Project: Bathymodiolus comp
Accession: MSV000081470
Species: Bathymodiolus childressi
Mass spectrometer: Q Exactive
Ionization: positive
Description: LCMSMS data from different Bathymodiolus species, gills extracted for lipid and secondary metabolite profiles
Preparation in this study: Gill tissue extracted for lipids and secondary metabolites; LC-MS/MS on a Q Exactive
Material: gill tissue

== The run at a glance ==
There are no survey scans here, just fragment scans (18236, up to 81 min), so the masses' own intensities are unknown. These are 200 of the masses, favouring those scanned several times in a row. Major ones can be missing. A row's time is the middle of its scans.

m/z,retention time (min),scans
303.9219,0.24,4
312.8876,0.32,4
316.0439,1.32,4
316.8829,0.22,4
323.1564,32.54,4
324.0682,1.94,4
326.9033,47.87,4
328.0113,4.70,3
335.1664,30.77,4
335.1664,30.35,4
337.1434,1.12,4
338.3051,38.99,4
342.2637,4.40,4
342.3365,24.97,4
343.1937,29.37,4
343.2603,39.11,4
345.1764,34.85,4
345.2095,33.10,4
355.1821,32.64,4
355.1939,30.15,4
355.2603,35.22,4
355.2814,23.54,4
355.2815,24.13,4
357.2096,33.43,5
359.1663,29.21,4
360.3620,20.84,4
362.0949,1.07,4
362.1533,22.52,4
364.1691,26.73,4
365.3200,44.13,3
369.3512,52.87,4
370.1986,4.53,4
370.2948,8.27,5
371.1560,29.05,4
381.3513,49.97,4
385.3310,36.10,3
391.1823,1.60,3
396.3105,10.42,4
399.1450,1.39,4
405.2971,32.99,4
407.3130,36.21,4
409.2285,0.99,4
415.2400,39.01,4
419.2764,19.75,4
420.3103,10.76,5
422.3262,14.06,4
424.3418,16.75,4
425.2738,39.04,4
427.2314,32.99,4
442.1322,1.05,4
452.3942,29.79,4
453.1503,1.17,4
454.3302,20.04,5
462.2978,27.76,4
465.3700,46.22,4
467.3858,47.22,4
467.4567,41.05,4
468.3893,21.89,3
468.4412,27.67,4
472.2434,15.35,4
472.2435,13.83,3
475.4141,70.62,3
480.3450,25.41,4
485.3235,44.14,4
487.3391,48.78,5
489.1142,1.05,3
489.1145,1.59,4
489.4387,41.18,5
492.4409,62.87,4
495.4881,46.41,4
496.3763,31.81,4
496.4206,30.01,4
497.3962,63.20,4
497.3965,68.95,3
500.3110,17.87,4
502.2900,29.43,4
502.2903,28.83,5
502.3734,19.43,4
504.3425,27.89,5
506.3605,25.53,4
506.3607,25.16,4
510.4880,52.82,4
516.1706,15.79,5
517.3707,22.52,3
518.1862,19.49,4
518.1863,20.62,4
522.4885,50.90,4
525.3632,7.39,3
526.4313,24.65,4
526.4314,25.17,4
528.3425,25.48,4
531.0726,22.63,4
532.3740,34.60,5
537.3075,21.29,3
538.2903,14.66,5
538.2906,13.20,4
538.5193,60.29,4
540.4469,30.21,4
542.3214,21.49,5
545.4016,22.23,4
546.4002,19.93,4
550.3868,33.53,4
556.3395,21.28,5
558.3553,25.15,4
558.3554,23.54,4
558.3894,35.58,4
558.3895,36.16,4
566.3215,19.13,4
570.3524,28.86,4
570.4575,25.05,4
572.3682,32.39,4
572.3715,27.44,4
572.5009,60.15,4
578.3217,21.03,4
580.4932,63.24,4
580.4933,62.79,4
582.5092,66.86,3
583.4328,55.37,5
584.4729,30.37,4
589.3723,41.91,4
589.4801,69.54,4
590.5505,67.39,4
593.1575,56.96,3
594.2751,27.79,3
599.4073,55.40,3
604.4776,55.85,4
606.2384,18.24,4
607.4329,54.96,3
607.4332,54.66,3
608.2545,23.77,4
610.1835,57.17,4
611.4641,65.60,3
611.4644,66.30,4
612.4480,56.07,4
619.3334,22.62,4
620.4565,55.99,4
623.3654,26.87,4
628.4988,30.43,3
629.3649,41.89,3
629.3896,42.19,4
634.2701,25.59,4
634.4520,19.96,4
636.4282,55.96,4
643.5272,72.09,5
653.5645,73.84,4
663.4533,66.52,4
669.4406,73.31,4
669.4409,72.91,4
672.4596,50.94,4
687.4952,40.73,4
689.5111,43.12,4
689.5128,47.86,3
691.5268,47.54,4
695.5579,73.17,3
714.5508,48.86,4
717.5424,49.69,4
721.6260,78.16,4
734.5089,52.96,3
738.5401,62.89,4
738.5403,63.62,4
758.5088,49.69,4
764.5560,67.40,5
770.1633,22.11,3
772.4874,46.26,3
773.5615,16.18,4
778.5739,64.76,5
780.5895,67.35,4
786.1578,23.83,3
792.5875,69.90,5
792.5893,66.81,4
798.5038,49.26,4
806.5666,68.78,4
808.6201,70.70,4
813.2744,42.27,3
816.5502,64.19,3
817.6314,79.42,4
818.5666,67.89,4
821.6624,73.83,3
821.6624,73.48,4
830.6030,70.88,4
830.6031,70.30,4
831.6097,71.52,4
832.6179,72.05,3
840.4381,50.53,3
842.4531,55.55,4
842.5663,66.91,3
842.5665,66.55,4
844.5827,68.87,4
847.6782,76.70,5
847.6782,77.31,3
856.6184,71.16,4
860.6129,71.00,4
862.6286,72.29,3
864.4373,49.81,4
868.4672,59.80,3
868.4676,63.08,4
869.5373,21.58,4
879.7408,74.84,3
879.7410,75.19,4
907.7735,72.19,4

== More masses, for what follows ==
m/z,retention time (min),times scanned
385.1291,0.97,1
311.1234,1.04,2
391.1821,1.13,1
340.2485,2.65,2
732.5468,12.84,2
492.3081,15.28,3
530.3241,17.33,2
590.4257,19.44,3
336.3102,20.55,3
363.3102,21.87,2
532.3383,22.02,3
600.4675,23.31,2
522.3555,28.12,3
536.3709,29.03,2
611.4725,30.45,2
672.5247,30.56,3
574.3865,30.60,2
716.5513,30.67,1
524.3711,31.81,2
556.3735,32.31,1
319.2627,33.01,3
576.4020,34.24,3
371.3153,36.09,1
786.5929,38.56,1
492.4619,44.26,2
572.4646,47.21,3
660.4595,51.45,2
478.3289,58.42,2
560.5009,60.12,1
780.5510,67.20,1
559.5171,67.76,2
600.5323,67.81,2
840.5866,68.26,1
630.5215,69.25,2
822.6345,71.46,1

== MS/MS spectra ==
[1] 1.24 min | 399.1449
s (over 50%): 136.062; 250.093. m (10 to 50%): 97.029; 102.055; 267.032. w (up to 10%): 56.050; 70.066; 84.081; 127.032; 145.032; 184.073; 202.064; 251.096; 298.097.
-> [M+H]+ of C15H22N6O5S. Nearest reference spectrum S-adenosyl-L-methionine, C[S+](CCC(N)C(=O)[O-])CC1OC(n2cnc3c(N)ncnc32)C(O)C1O; the fit is partial, so an isomer is as likely.
Peak formulas, by exact mass:
  56.050: C3H6N+
  97.029: C5H5O2+
  102.055: C4H8NO2+
  145.032: C6H9O2S+
  250.093: C10H12N5O3+

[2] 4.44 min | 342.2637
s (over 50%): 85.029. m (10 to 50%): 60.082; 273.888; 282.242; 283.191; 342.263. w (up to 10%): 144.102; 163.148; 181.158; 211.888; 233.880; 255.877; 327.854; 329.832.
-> Level 3: CAR 12:1 | C19H35NO4 | [M+H]+.
Peak formulas, by exact mass:
  60.082: C3H10N+
  85.029: C4H5O2+
  144.102: C7H14NO2+
  163.148: C12H19+
  283.191: C16H27O4+ (C3H9N lost)
  342.263: C19H36NO4+ (precursor)

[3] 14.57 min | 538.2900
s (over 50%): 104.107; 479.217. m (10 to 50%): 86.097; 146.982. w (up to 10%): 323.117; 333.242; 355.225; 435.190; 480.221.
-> A weak lead: LPC 18:4, C26H46NO7P, [M+Na]+.
Peak formulas, by exact mass:
  86.097: C5H12N+
  104.107: C5H14NO+
  146.982: C2H5NaO4P+
  479.217: C23H37NaO7P+ (C3H9N lost)

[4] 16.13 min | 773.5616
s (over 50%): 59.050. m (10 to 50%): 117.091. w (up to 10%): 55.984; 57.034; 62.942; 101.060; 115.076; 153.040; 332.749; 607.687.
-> [M+H]+ of C39H80O14, probably CC(O)COC(C)COC(C)COC(C)COC(C)COC(C)COC(C)COC(C)COC(C)COC(C)COC(C)COC(C)COC(C)CO. Class: Organooxygen compounds.
Peak formulas, by exact mass:
  57.034: C3H5O+
  59.050: C3H7O+
  101.060: C5H9O2+
  117.091: C6H13O2+
Candidates for C39H80O14 [M+H]+, with the chance of each:
  CC(O)COC(C)COC(C)COC(C)COC(C)COC(C)COC(C)COC(C)COC(C)COC(C)COC(C)COC(C)COC(C)CO, p=77%
  something else, p=23%

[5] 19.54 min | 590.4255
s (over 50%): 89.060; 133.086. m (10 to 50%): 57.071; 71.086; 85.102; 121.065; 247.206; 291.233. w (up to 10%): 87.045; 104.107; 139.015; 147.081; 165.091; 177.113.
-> [M+NH4]+ of C31H56O9; a weak lead is CCCCCCCCCc1ccc(OCCOCCOCCOCCOCCOCCOCCOCCO)cc1 or something close to it.
Peak formulas, by exact mass:
  57.071: C4H9+
  71.086: C5H11+
  85.102: C6H13+
  87.045: C4H7O2+
  121.065: C8H9O+
  147.081: C10H11O+
  165.091: C10H13O2+
  247.206: C17H27O+
  291.233: C19H31O2+
Candidates for C31H56O9 [M+NH4]+, with the chance of each:
  CCCCCCCCCc1ccc(OCCOCCOCCOCCOCCOCCOCCOCCO)cc1, p=42%
  CCCCCCC(C)(C)c1ccc(OCCOCCOCCOCCOCCOCCOCCOCCO)cc1, p=7%
  CCC(C)CCC(CC)c1ccc(OCCOCCOCCOCCOCCOCCOCCOCCO)cc1, p=3%
  something else, p=48%

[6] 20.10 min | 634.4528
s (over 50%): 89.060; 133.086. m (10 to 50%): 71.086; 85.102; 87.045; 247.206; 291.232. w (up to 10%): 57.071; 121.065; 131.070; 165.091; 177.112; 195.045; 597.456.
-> Putatively Nonoxynol-9 (C33H60O10, [M+NH4]+): CCCCCCCCCc1ccc(OCCOCCOCCOCCOCCOCCOCCOCCOCCO)cc1.
Peak formulas, by exact mass:
  57.071: C4H9+
  71.086: C5H11+
  85.102: C6H13+
  87.045: C4H7O2+
  89.060: C4H9O2+
  121.065: C8H9O+
  131.070: C6H11O3+
  133.086: C6H13O3+
  165.091: C10H13O2+
  177.112: C8H17O4+
  247.206: C17H27O+
  291.232: C19H31O2+

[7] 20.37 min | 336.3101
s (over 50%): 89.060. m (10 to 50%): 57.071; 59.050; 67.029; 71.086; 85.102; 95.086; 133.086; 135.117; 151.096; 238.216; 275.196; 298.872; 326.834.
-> [M+NH4]+ of C18H38O4; a weak lead is Triethylene Glycol Monododecyl Ether, CCCCCCCCCCCCOCCOCCOCCO or something close to it.
Peak formulas, by exact mass:
  57.071: C4H9+
  59.050: C3H7O+
  71.086: C5H11+
  85.102: C6H13+
  95.086: C7H11+
  135.117: C10H15+
  151.096: C6H15O4+
Candidates for C18H38O4 [M+NH4]+, with the chance of each:
  Triethylene Glycol Monododecyl Ether, CCCCCCCCCCCCOCCOCCOCCO, p=43%
  2-[2-[2-(5-methylundecoxy)ethoxy]ethoxy]ethanol, CCCCCCC(C)CCCCOCCOCCOCCO, p=3%
  something else, p=54%

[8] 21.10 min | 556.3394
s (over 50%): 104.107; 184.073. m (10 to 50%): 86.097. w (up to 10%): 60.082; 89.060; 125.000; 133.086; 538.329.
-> Level 3: LPC 21:5 | C29H50NO7P | [M+H]+.
Peak formulas, by exact mass:
  86.097: C5H12N+
  104.107: C5H14NO+
  184.073: C5H15NO4P+

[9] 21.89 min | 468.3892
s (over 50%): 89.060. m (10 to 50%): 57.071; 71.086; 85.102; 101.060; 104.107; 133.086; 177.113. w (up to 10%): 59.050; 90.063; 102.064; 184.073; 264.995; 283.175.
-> [M+NH4]+ of C24H50O7; a weak lead is Hexaethylene glycol monododecyl ether, CCCCCCCCCCCCOCCOCCOCCOCCOCCOCCO or something close to it.
Peak formulas, by exact mass:
  57.071: C4H9+
  59.050: C3H7O+
  71.086: C5H11+
  85.102: C6H13+
  101.060: C5H9O2+

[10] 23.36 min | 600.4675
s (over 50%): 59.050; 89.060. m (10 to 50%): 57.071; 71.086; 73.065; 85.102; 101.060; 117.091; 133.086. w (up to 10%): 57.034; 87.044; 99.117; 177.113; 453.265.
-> Polidocanol, CCCCCCCCCCCCOCCOCCOCCOCCOCCOCCOCCOCCOCCO or a close isomer (C30H62O10, [M+NH4]+).
Peak formulas, by exact mass:
  57.034: C3H5O+
  57.071: C4H9+
  59.050: C3H7O+
  71.086: C5H11+
  73.065: C4H9O+
  85.102: C6H13+
  87.044: C4H7O2+
  89.060: C4H9O2+
  101.060: C5H9O2+
  117.091: C6H13O2+
  133.086: C6H13O3+
  177.113: C8H17O4+
Candidates for C30H62O10 [M+NH4]+, with the chance of each:
  Polidocanol, CCCCCCCCCCCCOCCOCCOCCOCCOCCOCCOCCOCCOCCO, p=40%
  CCCCCCCCCCOCC(C)OCC(C)OCCOCCOCCOCCOCCOCCOCCO, p=34%
  something else, p=26%

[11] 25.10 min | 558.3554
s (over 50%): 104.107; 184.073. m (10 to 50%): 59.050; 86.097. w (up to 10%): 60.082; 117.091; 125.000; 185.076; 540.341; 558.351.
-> Fragments are those of a lysophosphatidylcholine. Mass fits LPC 21:4, C29H52NO7P, as [M+H]+.
Peak formulas, by exact mass:
  59.050: C3H7O+
  86.097: C5H12N+
  104.107: C5H14NO+
  117.091: C6H13O2+
  184.073: C5H15NO4P+
  558.351: C29H53NO7P+ (precursor)

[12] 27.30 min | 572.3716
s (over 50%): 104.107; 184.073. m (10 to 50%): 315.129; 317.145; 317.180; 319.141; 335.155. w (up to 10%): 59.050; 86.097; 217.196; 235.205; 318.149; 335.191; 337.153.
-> Lipid: LPC 22:4 (C30H54NO7P, [M+H]+).
Peak formulas, by exact mass:
  59.050: C3H7O+
  86.097: C5H12N+
  104.107: C5H14NO+
  184.073: C5H15NO4P+
  217.196: C16H25+

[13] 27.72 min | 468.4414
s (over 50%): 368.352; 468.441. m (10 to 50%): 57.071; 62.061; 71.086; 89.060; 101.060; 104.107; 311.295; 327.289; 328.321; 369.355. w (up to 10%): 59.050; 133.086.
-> Likely CCCCCCCCCCCCCCCCCC(=O)OCCN1C(C)(C)CC(O)CC1(C)C or a close isomer (C29H57NO3, [M+H]+).
Peak formulas, by exact mass:
  57.071: C4H9+
  59.050: C3H7O+
  62.061: C2H8NO+
  71.086: C5H11+
  101.060: C5H9O2+
  104.107: C5H14NO+
  311.295: C20H39O2+
  328.321: C20H42NO2+
  368.352: C23H46NO2+
  468.441: C29H58NO3+ (precursor)

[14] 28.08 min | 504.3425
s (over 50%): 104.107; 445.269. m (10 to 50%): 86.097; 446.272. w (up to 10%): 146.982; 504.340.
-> A weak lead: LPC O-16:0, C24H52NO6P, [M+Na]+.
Peak formulas, by exact mass:
  86.097: C5H12N+
  104.107: C5H14NO+
  146.982: C2H5NaO4P+
  445.269: C21H43NaO6P+ (C3H9N lost)
  504.340: C24H52NNaO6P+ (precursor)

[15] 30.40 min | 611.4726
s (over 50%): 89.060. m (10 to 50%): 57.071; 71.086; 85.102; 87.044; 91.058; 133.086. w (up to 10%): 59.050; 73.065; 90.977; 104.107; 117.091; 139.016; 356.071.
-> [M+H]+ of C32H66O10; a weak lead is CCCCCCCCCCCCCCOCCOCCOCCOCCOCCOCCOCCOCCOCCO or something close to it.
Peak formulas, by exact mass:
  57.071: C4H9+
  59.050: C3H7O+
  71.086: C5H11+
  73.065: C4H9O+
  85.102: C6H13+
  87.044: C4H7O2+
  89.060: C4H9O2+
  117.091: C6H13O2+
  133.086: C6H13O3+

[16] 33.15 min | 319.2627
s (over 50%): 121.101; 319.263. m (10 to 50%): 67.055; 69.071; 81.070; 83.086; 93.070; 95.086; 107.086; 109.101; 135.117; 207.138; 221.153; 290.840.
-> A weak lead: FA 21:4, C21H34O2, [M+H]+.
Peak formulas, by exact mass:
  67.055: C5H7+
  69.071: C5H9+
  81.070: C6H9+
  83.086: C6H11+
  93.070: C7H9+
  95.086: C7H11+
  107.086: C8H11+
  109.101: C8H13+
  121.101: C9H13+
  135.117: C10H15+
  207.138: C13H19O2+
  221.153: C14H21O2+ (C7H14 lost)
  319.263: C21H35O2+ (precursor)

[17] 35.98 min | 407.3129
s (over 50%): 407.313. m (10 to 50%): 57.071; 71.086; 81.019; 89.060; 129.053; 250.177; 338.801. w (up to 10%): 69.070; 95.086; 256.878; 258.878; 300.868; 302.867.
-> Probably MG 20:1, C23H44O4, as [M+Na]+. This ion alone may not settle the call.
Peak formulas, by exact mass:
  57.071: C4H9+
  69.070: C5H9+
  71.086: C5H11+
  95.086: C7H11+
  129.053: C4H10NaO3+
  407.313: C23H44NaO4+ (precursor)

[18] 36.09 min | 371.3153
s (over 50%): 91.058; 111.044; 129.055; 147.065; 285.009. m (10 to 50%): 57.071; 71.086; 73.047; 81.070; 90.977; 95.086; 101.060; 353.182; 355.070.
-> [M+H]+ of C22H42O4; best candidate, uncertain: Di(2-ethylhexyl) adipate, CCCCC(CC)COC(=O)CCCCC(=O)OCC(CC)CCCC.
Peak formulas, by exact mass:
  57.071: C4H9+
  71.086: C5H11+
  81.070: C6H9+
  95.086: C7H11+
  101.060: C5H9O2+
  111.044: C6H7O2+
  129.055: C6H9O3+
  147.065: C6H11O4+
Candidates for C22H42O4 [M+H]+, with the chance of each:
  Di(2-ethylhexyl) adipate, CCCCC(CC)COC(=O)CCCCC(=O)OCC(CC)CCCC, p=61%
  Dioctyl adipate, CCCCCCCCOC(=O)CCCCC(=O)OCCCCCCCC, p=7%
  something else, p=32%

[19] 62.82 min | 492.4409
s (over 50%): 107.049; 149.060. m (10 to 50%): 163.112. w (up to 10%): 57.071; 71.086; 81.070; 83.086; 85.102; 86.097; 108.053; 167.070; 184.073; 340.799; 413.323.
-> [M+NH4]+ of C31H54O3; a weak lead is octadecyl 3-(3-tert-butyl-4-hydroxyphenyl)propanoate, CCCCCCCCCCCCCCCCCCOC(=O)CCc1ccc(O)c(C(C)(C)C)c1 or something close to it.
Peak formulas, by exact mass:
  57.071: C4H9+
  71.086: C5H11+
  85.102: C6H13+
  107.049: C7H7O+
  149.060: C9H9O2+
  163.112: C11H15O+
  167.070: C9H11O3+
Candidates for C31H54O3 [M+NH4]+, with the chance of each:
  octadecyl 3-(3-tert-butyl-4-hydroxyphenyl)propanoate, CCCCCCCCCCCCCCCCCCOC(=O)CCc1ccc(O)c(C(C)(C)C)c1, p=28%
  tetradecyl 3-(3,5-ditert-butyl-4-hydroxyphenyl)propanoate, CCCCCCCCCCCCCCOC(=O)CCc1cc(C(C)(C)C)c(O)c(C(C)(C)C)c1, p=3%
  something else, p=69%

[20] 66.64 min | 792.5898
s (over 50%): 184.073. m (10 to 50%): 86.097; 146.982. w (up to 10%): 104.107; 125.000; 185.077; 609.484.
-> Lipid PC O-38:6 (C46H82NO7P, [M+H]+); chains and positions are not fixed.
Peak formulas, by exact mass:
  86.097: C5H12N+
  184.073: C5H15NO4P+

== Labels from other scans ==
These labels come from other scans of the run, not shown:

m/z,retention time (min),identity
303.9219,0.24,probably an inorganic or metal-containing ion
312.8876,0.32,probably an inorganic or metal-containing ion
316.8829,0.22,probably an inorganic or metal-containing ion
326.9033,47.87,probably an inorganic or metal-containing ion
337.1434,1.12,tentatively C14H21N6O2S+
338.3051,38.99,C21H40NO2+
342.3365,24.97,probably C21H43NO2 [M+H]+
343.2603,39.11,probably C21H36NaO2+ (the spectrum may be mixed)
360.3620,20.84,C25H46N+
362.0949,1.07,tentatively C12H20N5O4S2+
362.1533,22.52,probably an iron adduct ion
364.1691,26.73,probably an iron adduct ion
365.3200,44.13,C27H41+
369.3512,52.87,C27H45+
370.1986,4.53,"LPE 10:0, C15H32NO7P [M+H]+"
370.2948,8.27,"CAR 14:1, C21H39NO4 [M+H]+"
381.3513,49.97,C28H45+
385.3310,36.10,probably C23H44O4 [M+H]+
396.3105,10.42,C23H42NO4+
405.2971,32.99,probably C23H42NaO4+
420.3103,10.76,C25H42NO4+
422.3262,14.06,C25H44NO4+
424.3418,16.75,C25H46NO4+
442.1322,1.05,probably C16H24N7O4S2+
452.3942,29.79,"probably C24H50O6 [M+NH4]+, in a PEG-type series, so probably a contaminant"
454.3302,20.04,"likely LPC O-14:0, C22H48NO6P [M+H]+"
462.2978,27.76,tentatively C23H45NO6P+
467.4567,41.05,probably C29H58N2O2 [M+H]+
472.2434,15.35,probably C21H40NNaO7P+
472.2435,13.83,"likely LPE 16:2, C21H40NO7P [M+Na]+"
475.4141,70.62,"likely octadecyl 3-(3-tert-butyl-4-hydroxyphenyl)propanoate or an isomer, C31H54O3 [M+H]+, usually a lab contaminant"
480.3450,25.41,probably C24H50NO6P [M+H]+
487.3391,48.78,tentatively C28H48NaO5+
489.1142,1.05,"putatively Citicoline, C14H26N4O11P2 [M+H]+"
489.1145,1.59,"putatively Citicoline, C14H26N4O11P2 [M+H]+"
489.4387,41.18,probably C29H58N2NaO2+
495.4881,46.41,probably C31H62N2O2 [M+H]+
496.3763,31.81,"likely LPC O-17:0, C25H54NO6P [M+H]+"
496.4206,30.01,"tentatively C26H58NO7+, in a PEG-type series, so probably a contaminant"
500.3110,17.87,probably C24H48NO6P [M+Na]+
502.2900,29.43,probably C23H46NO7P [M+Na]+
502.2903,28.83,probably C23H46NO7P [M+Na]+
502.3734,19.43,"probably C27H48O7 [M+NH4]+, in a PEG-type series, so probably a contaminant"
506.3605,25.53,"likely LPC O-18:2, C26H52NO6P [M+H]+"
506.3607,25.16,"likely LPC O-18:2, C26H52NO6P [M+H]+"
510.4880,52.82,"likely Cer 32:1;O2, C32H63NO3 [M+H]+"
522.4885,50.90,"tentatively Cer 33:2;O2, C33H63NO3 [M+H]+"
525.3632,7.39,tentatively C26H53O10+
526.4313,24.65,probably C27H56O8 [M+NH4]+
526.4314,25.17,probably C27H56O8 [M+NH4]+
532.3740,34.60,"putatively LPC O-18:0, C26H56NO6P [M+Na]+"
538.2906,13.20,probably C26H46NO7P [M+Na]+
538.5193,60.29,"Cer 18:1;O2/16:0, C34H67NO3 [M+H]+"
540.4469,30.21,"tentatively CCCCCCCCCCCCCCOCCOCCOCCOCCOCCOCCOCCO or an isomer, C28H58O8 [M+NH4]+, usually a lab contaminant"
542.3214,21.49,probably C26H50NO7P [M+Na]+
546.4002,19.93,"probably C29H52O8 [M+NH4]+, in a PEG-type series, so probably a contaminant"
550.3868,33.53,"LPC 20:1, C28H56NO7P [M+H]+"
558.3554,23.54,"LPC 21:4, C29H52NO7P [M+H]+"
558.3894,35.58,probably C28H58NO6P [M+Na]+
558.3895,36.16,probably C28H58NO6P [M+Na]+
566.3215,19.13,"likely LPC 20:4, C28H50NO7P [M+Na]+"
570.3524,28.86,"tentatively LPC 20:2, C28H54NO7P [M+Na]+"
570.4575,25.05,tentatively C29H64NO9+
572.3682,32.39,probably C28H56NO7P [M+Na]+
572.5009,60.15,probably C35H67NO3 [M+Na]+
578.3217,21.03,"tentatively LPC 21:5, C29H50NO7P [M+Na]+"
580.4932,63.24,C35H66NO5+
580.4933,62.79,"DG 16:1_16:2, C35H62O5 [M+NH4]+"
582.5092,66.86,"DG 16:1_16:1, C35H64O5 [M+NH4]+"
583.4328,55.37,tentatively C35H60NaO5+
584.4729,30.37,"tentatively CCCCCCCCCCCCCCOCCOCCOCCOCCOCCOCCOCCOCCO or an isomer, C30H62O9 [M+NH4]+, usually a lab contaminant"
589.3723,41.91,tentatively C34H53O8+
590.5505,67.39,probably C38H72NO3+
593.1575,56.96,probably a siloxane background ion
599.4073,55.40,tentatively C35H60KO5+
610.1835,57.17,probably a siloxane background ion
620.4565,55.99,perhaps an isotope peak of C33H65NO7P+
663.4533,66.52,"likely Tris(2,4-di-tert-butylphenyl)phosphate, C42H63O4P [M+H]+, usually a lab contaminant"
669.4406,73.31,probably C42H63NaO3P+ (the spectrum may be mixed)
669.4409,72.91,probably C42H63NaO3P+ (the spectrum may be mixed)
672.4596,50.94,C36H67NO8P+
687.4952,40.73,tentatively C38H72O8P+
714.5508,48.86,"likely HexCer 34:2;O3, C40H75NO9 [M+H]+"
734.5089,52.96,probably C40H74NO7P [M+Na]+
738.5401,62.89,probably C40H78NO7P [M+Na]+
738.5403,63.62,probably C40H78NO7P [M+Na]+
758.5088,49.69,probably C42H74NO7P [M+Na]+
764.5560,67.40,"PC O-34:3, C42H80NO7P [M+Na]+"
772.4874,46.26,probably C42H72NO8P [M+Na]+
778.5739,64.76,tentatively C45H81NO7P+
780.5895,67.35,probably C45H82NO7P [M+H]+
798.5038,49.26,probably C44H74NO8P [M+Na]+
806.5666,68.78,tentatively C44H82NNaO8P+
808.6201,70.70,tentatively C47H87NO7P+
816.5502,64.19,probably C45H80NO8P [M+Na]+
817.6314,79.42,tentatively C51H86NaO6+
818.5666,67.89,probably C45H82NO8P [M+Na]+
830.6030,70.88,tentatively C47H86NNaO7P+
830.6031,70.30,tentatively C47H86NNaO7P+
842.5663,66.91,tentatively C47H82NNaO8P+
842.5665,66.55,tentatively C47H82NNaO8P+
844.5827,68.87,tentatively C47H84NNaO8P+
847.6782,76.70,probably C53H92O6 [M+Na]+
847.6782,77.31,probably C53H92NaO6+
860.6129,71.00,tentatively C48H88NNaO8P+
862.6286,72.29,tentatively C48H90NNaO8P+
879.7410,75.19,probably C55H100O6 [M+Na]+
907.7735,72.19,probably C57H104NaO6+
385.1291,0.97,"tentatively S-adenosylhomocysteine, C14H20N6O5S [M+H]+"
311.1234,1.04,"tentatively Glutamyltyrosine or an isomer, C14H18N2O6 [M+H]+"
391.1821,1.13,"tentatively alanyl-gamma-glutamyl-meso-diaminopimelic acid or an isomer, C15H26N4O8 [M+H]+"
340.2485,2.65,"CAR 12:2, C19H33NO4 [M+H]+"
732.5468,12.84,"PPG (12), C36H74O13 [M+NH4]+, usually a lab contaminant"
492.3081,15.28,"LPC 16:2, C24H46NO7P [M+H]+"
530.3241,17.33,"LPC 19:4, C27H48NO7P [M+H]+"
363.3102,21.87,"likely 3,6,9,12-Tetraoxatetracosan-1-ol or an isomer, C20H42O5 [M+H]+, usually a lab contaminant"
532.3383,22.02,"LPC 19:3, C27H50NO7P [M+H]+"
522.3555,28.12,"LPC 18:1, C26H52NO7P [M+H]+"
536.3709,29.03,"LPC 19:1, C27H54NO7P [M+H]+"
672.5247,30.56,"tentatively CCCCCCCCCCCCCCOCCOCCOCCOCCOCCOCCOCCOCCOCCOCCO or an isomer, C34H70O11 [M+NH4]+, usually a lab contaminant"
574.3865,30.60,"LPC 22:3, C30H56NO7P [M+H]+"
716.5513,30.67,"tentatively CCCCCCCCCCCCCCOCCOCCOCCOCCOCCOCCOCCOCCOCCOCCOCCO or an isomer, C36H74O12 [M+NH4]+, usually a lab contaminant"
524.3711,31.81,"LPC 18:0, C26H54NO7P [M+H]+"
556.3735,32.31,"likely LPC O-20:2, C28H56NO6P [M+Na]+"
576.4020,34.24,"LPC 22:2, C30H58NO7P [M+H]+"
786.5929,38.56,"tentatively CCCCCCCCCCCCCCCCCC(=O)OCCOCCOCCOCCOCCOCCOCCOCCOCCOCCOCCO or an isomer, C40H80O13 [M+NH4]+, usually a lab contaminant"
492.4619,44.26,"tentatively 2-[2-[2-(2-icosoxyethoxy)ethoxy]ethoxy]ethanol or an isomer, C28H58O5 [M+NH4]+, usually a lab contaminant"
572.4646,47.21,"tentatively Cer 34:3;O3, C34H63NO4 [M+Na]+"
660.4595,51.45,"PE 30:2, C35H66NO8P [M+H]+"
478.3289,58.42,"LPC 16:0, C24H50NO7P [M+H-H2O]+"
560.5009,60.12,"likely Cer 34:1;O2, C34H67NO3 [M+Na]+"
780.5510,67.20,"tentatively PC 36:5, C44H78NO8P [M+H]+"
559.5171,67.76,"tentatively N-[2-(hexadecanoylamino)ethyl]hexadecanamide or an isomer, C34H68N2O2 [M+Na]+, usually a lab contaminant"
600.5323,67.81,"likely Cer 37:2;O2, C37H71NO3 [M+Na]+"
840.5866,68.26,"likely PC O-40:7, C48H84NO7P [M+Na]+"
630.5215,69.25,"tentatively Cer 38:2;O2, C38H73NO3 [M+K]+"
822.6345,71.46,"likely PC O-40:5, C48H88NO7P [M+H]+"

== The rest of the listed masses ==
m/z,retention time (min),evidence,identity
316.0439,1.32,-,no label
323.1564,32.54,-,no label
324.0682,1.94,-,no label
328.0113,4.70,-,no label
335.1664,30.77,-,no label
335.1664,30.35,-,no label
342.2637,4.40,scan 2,"CAR 12:1, C19H35NO4 [M+H]+"
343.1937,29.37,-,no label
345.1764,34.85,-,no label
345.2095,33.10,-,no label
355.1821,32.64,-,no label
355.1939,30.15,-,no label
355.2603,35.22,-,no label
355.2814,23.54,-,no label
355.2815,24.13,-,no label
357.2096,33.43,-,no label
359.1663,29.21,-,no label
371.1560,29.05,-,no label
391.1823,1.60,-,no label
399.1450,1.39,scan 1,"tentatively S-adenosyl-L-methionine or an isomer, C15H22N6O5S [M+H]+"
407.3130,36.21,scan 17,"likely MG 20:1, C23H44O4 [M+Na]+"
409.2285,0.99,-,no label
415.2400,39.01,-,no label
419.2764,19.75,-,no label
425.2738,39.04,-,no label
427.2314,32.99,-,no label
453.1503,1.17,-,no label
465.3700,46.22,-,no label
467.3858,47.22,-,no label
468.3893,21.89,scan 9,"tentatively Hexaethylene glycol monododecyl ether or an isomer, C24H50O7 [M+NH4]+, usually a lab contaminant"
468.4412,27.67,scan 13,"likely CCCCCCCCCCCCCCCCCC(=O)OCCN1C(C)(C)CC(O)CC1(C)C or an isomer, C29H57NO3 [M+H]+, usually a lab contaminant"
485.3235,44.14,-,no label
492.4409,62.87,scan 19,"tentatively octadecyl 3-(3-tert-butyl-4-hydroxyphenyl)propanoate or an isomer, C31H54O3 [M+NH4]+, usually a lab contaminant"
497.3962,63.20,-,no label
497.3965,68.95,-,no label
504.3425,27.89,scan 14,"tentatively LPC O-16:0, C24H52NO6P [M+Na]+"
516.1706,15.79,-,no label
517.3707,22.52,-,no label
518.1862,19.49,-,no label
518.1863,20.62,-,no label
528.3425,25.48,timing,probably [M+Na]+ of the molecule that gives 506.3605 (likely LPC O-18:2)
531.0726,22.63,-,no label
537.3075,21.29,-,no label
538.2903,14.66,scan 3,"tentatively LPC 18:4, C26H46NO7P [M+Na]+"
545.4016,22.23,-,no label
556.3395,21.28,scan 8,"LPC 21:5, C29H50NO7P [M+H]+"
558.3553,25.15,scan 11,"LPC 21:4, C29H52NO7P [M+H]+"
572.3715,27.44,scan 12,"LPC 22:4, C30H54NO7P [M+H]+"
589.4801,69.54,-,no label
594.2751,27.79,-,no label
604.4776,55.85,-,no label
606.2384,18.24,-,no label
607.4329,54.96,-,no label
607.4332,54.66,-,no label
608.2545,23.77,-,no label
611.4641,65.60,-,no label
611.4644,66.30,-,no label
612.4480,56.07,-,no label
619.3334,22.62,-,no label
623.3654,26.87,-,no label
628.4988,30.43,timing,"probably [M+NH4]+ of the molecule that gives 611.4725 (tentatively CCCCCCCCCCCCCCOCCOCCOCCOCCOCCOCCOCCOCCOCCO or an isomer), usually a lab contaminant"
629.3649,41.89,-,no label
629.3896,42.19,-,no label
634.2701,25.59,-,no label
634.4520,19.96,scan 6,"putatively Nonoxynol-9, C33H60O10 [M+NH4]+, usually a lab contaminant"
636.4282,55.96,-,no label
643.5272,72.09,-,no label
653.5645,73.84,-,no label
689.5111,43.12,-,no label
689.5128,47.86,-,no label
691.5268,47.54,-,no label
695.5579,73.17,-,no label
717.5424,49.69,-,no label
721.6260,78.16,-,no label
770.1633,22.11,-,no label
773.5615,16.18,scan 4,"likely CC(O)COC(C)COC(C)COC(C)COC(C)COC(C)COC(C)COC(C)COC(C)COC(C)COC(C)COC(C)COC(C)CO, C39H80O14 [M+H]+, usually a lab contaminant"
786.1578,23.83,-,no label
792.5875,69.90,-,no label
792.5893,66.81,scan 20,"PC O-38:6, C46H82NO7P [M+H]+"
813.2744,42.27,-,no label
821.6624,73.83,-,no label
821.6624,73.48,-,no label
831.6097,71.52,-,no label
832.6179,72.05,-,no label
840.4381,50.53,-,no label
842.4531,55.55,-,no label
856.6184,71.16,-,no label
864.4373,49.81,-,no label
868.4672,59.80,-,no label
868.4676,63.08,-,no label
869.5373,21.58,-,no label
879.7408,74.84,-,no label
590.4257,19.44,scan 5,"tentatively CCCCCCCCCc1ccc(OCCOCCOCCOCCOCCOCCOCCOCCO)cc1 or an isomer, C31H56O9 [M+NH4]+, usually a lab contaminant"
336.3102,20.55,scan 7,"tentatively Triethylene Glycol Monododecyl Ether or an isomer, C18H38O4 [M+NH4]+, usually a lab contaminant"
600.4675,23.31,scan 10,"Polidocanol or an isomer, C30H62O10 [M+NH4]+, usually a lab contaminant"
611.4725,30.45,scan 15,"tentatively CCCCCCCCCCCCCCOCCOCCOCCOCCOCCOCCOCCOCCOCCO or an isomer, C32H66O10 [M+H]+, usually a lab contaminant"
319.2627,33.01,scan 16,"tentatively FA 21:4, C21H34O2 [M+H]+"
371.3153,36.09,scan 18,"tentatively Di(2-ethylhexyl) adipate, C22H42O4 [M+H]+, usually a lab contaminant"

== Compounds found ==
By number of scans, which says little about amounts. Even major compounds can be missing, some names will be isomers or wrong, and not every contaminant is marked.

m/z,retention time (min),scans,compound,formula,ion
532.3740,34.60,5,putatively LPC O-18:0,C26H56NO6P,[M+Na]+
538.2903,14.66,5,tentatively LPC 18:4,C26H46NO7P,[M+Na]+
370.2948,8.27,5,CAR 14:1,C21H39NO4,[M+H]+
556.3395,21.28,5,LPC 21:5,C29H50NO7P,[M+H]+
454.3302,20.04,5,likely LPC O-14:0,C22H48NO6P,[M+H]+
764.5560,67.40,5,PC O-34:3,C42H80NO7P,[M+Na]+
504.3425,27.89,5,tentatively LPC O-16:0,C24H52NO6P,[M+Na]+
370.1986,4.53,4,LPE 10:0,C15H32NO7P,[M+H]+
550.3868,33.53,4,LPC 20:1,C28H56NO7P,[M+H]+
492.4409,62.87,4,"tentatively octadecyl 3-(3-tert-butyl-4-hydroxyphenyl)propanoate or an isomer, usually a lab contaminant",C31H54O3,[M+NH4]+
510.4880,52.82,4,likely Cer 32:1;O2,C32H63NO3,[M+H]+
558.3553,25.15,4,LPC 21:4,C29H52NO7P,[M+H]+
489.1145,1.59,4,putatively Citicoline,C14H26N4O11P2,[M+H]+
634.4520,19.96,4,"putatively Nonoxynol-9, usually a lab contaminant",C33H60O10,[M+NH4]+
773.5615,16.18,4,"likely CC(O)COC(C)COC(C)COC(C)COC(C)COC(C)COC(C)COC(C)COC(C)COC(C)COC(C)COC(C)COC(C)CO, usually a lab contaminant",C39H80O14,[M+H]+
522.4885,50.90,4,tentatively Cer 33:2;O2,C33H63NO3,[M+H]+
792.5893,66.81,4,PC O-38:6,C46H82NO7P,[M+H]+
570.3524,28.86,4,tentatively LPC 20:2,C28H54NO7P,[M+Na]+
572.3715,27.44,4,LPC 22:4,C30H54NO7P,[M+H]+
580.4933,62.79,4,DG 16:1_16:2,C35H62O5,[M+NH4]+
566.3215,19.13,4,likely LPC 20:4,C28H50NO7P,[M+Na]+
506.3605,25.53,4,likely LPC O-18:2,C26H52NO6P,[M+H]+
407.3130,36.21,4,likely MG 20:1,C23H44O4,[M+Na]+
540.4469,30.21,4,"tentatively CCCCCCCCCCCCCCOCCOCCOCCOCCOCCOCCOCCO or an isomer, usually a lab contaminant",C28H58O8,[M+NH4]+
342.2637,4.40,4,CAR 12:1,C19H35NO4,[M+H]+
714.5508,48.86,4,likely HexCer 34:2;O3,C40H75NO9,[M+H]+
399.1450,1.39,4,tentatively S-adenosyl-L-methionine or an isomer,C15H22N6O5S,[M+H]+
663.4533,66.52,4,"likely Tris(2,4-di-tert-butylphenyl)phosphate, usually a lab contaminant",C42H63O4P,[M+H]+
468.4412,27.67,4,"likely CCCCCCCCCCCCCCCCCC(=O)OCCN1C(C)(C)CC(O)CC1(C)C or an isomer, usually a lab contaminant",C29H57NO3,[M+H]+
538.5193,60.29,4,Cer 18:1;O2/16:0,C34H67NO3,[M+H]+
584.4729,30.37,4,"tentatively CCCCCCCCCCCCCCOCCOCCOCCOCCOCCOCCOCCOCCO or an isomer, usually a lab contaminant",C30H62O9,[M+NH4]+
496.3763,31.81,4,likely LPC O-17:0,C25H54NO6P,[M+H]+
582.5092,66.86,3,DG 16:1_16:1,C35H64O5,[M+NH4]+
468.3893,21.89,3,"tentatively Hexaethylene glycol monododecyl ether or an isomer, usually a lab contaminant",C24H50O7,[M+NH4]+
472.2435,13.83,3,likely LPE 16:2,C21H40NO7P,[M+Na]+
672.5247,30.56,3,"tentatively CCCCCCCCCCCCCCOCCOCCOCCOCCOCCOCCOCCOCCOCCOCCO or an isomer, usually a lab contaminant",C34H70O11,[M+NH4]+
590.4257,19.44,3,"tentatively CCCCCCCCCc1ccc(OCCOCCOCCOCCOCCOCCOCCOCCO)cc1 or an isomer, usually a lab contaminant",C31H56O9,[M+NH4]+
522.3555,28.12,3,LPC 18:1,C26H52NO7P,[M+H]+
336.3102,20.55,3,"tentatively Triethylene Glycol Monododecyl Ether or an isomer, usually a lab contaminant",C18H38O4,[M+NH4]+
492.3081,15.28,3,LPC 16:2,C24H46NO7P,[M+H]+
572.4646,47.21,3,tentatively Cer 34:3;O3,C34H63NO4,[M+Na]+
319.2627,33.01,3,tentatively FA 21:4,C21H34O2,[M+H]+
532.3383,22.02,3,LPC 19:3,C27H50NO7P,[M+H]+
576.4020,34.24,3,LPC 22:2,C30H58NO7P,[M+H]+
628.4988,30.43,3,"tentatively CCCCCCCCCCCCCCOCCOCCOCCOCCOCCOCCOCCOCCOCCO or an isomer, usually a lab contaminant",C32H66O10,probably [M+NH4]+
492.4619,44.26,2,"tentatively 2-[2-[2-(2-icosoxyethoxy)ethoxy]ethoxy]ethanol or an isomer, usually a lab contaminant",C28H58O5,[M+NH4]+
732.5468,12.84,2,"PPG (12), usually a lab contaminant",C36H74O13,[M+NH4]+
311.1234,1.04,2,tentatively Glutamyltyrosine or an isomer,C14H18N2O6,[M+H]+
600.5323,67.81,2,likely Cer 37:2;O2,C37H71NO3,[M+Na]+
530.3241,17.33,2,LPC 19:4,C27H48NO7P,[M+H]+
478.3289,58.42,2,LPC 16:0,C24H50NO7P,[M+H-H2O]+
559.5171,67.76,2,"tentatively N-[2-(hexadecanoylamino)ethyl]hexadecanamide or an isomer, usually a lab contaminant",C34H68N2O2,[M+Na]+
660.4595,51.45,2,PE 30:2,C35H66NO8P,[M+H]+
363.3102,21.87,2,"likely 3,6,9,12-Tetraoxatetracosan-1-ol or an isomer, usually a lab contaminant",C20H42O5,[M+H]+
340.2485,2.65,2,CAR 12:2,C19H33NO4,[M+H]+
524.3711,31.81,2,LPC 18:0,C26H54NO7P,[M+H]+
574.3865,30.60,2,LPC 22:3,C30H56NO7P,[M+H]+
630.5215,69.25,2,tentatively Cer 38:2;O2,C38H73NO3,[M+K]+
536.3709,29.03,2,LPC 19:1,C27H54NO7P,[M+H]+
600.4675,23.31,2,"Polidocanol or an isomer, usually a lab contaminant",C30H62O10,[M+NH4]+
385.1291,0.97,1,tentatively S-adenosylhomocysteine,C14H20N6O5S,[M+H]+
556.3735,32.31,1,likely LPC O-20:2,C28H56NO6P,[M+Na]+
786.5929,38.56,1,"tentatively CCCCCCCCCCCCCCCCCC(=O)OCCOCCOCCOCCOCCOCCOCCOCCOCCOCCOCCO or an isomer, usually a lab contaminant",C40H80O13,[M+NH4]+
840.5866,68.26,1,likely PC O-40:7,C48H84NO7P,[M+Na]+
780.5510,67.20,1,tentatively PC 36:5,C44H78NO8P,[M+H]+
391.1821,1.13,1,tentatively alanyl-gamma-glutamyl-meso-diaminopimelic acid or an isomer,C15H26N4O8,[M+H]+
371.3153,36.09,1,"tentatively Di(2-ethylhexyl) adipate, usually a lab contaminant",C22H42O4,[M+H]+
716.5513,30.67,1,"tentatively CCCCCCCCCCCCCCOCCOCCOCCOCCOCCOCCOCCOCCOCCOCCOCCO or an isomer, usually a lab contaminant",C36H74O12,[M+NH4]+
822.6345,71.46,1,likely PC O-40:5,C48H88NO7P,[M+H]+
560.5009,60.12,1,likely Cer 34:1;O2,C34H67NO3,[M+Na]+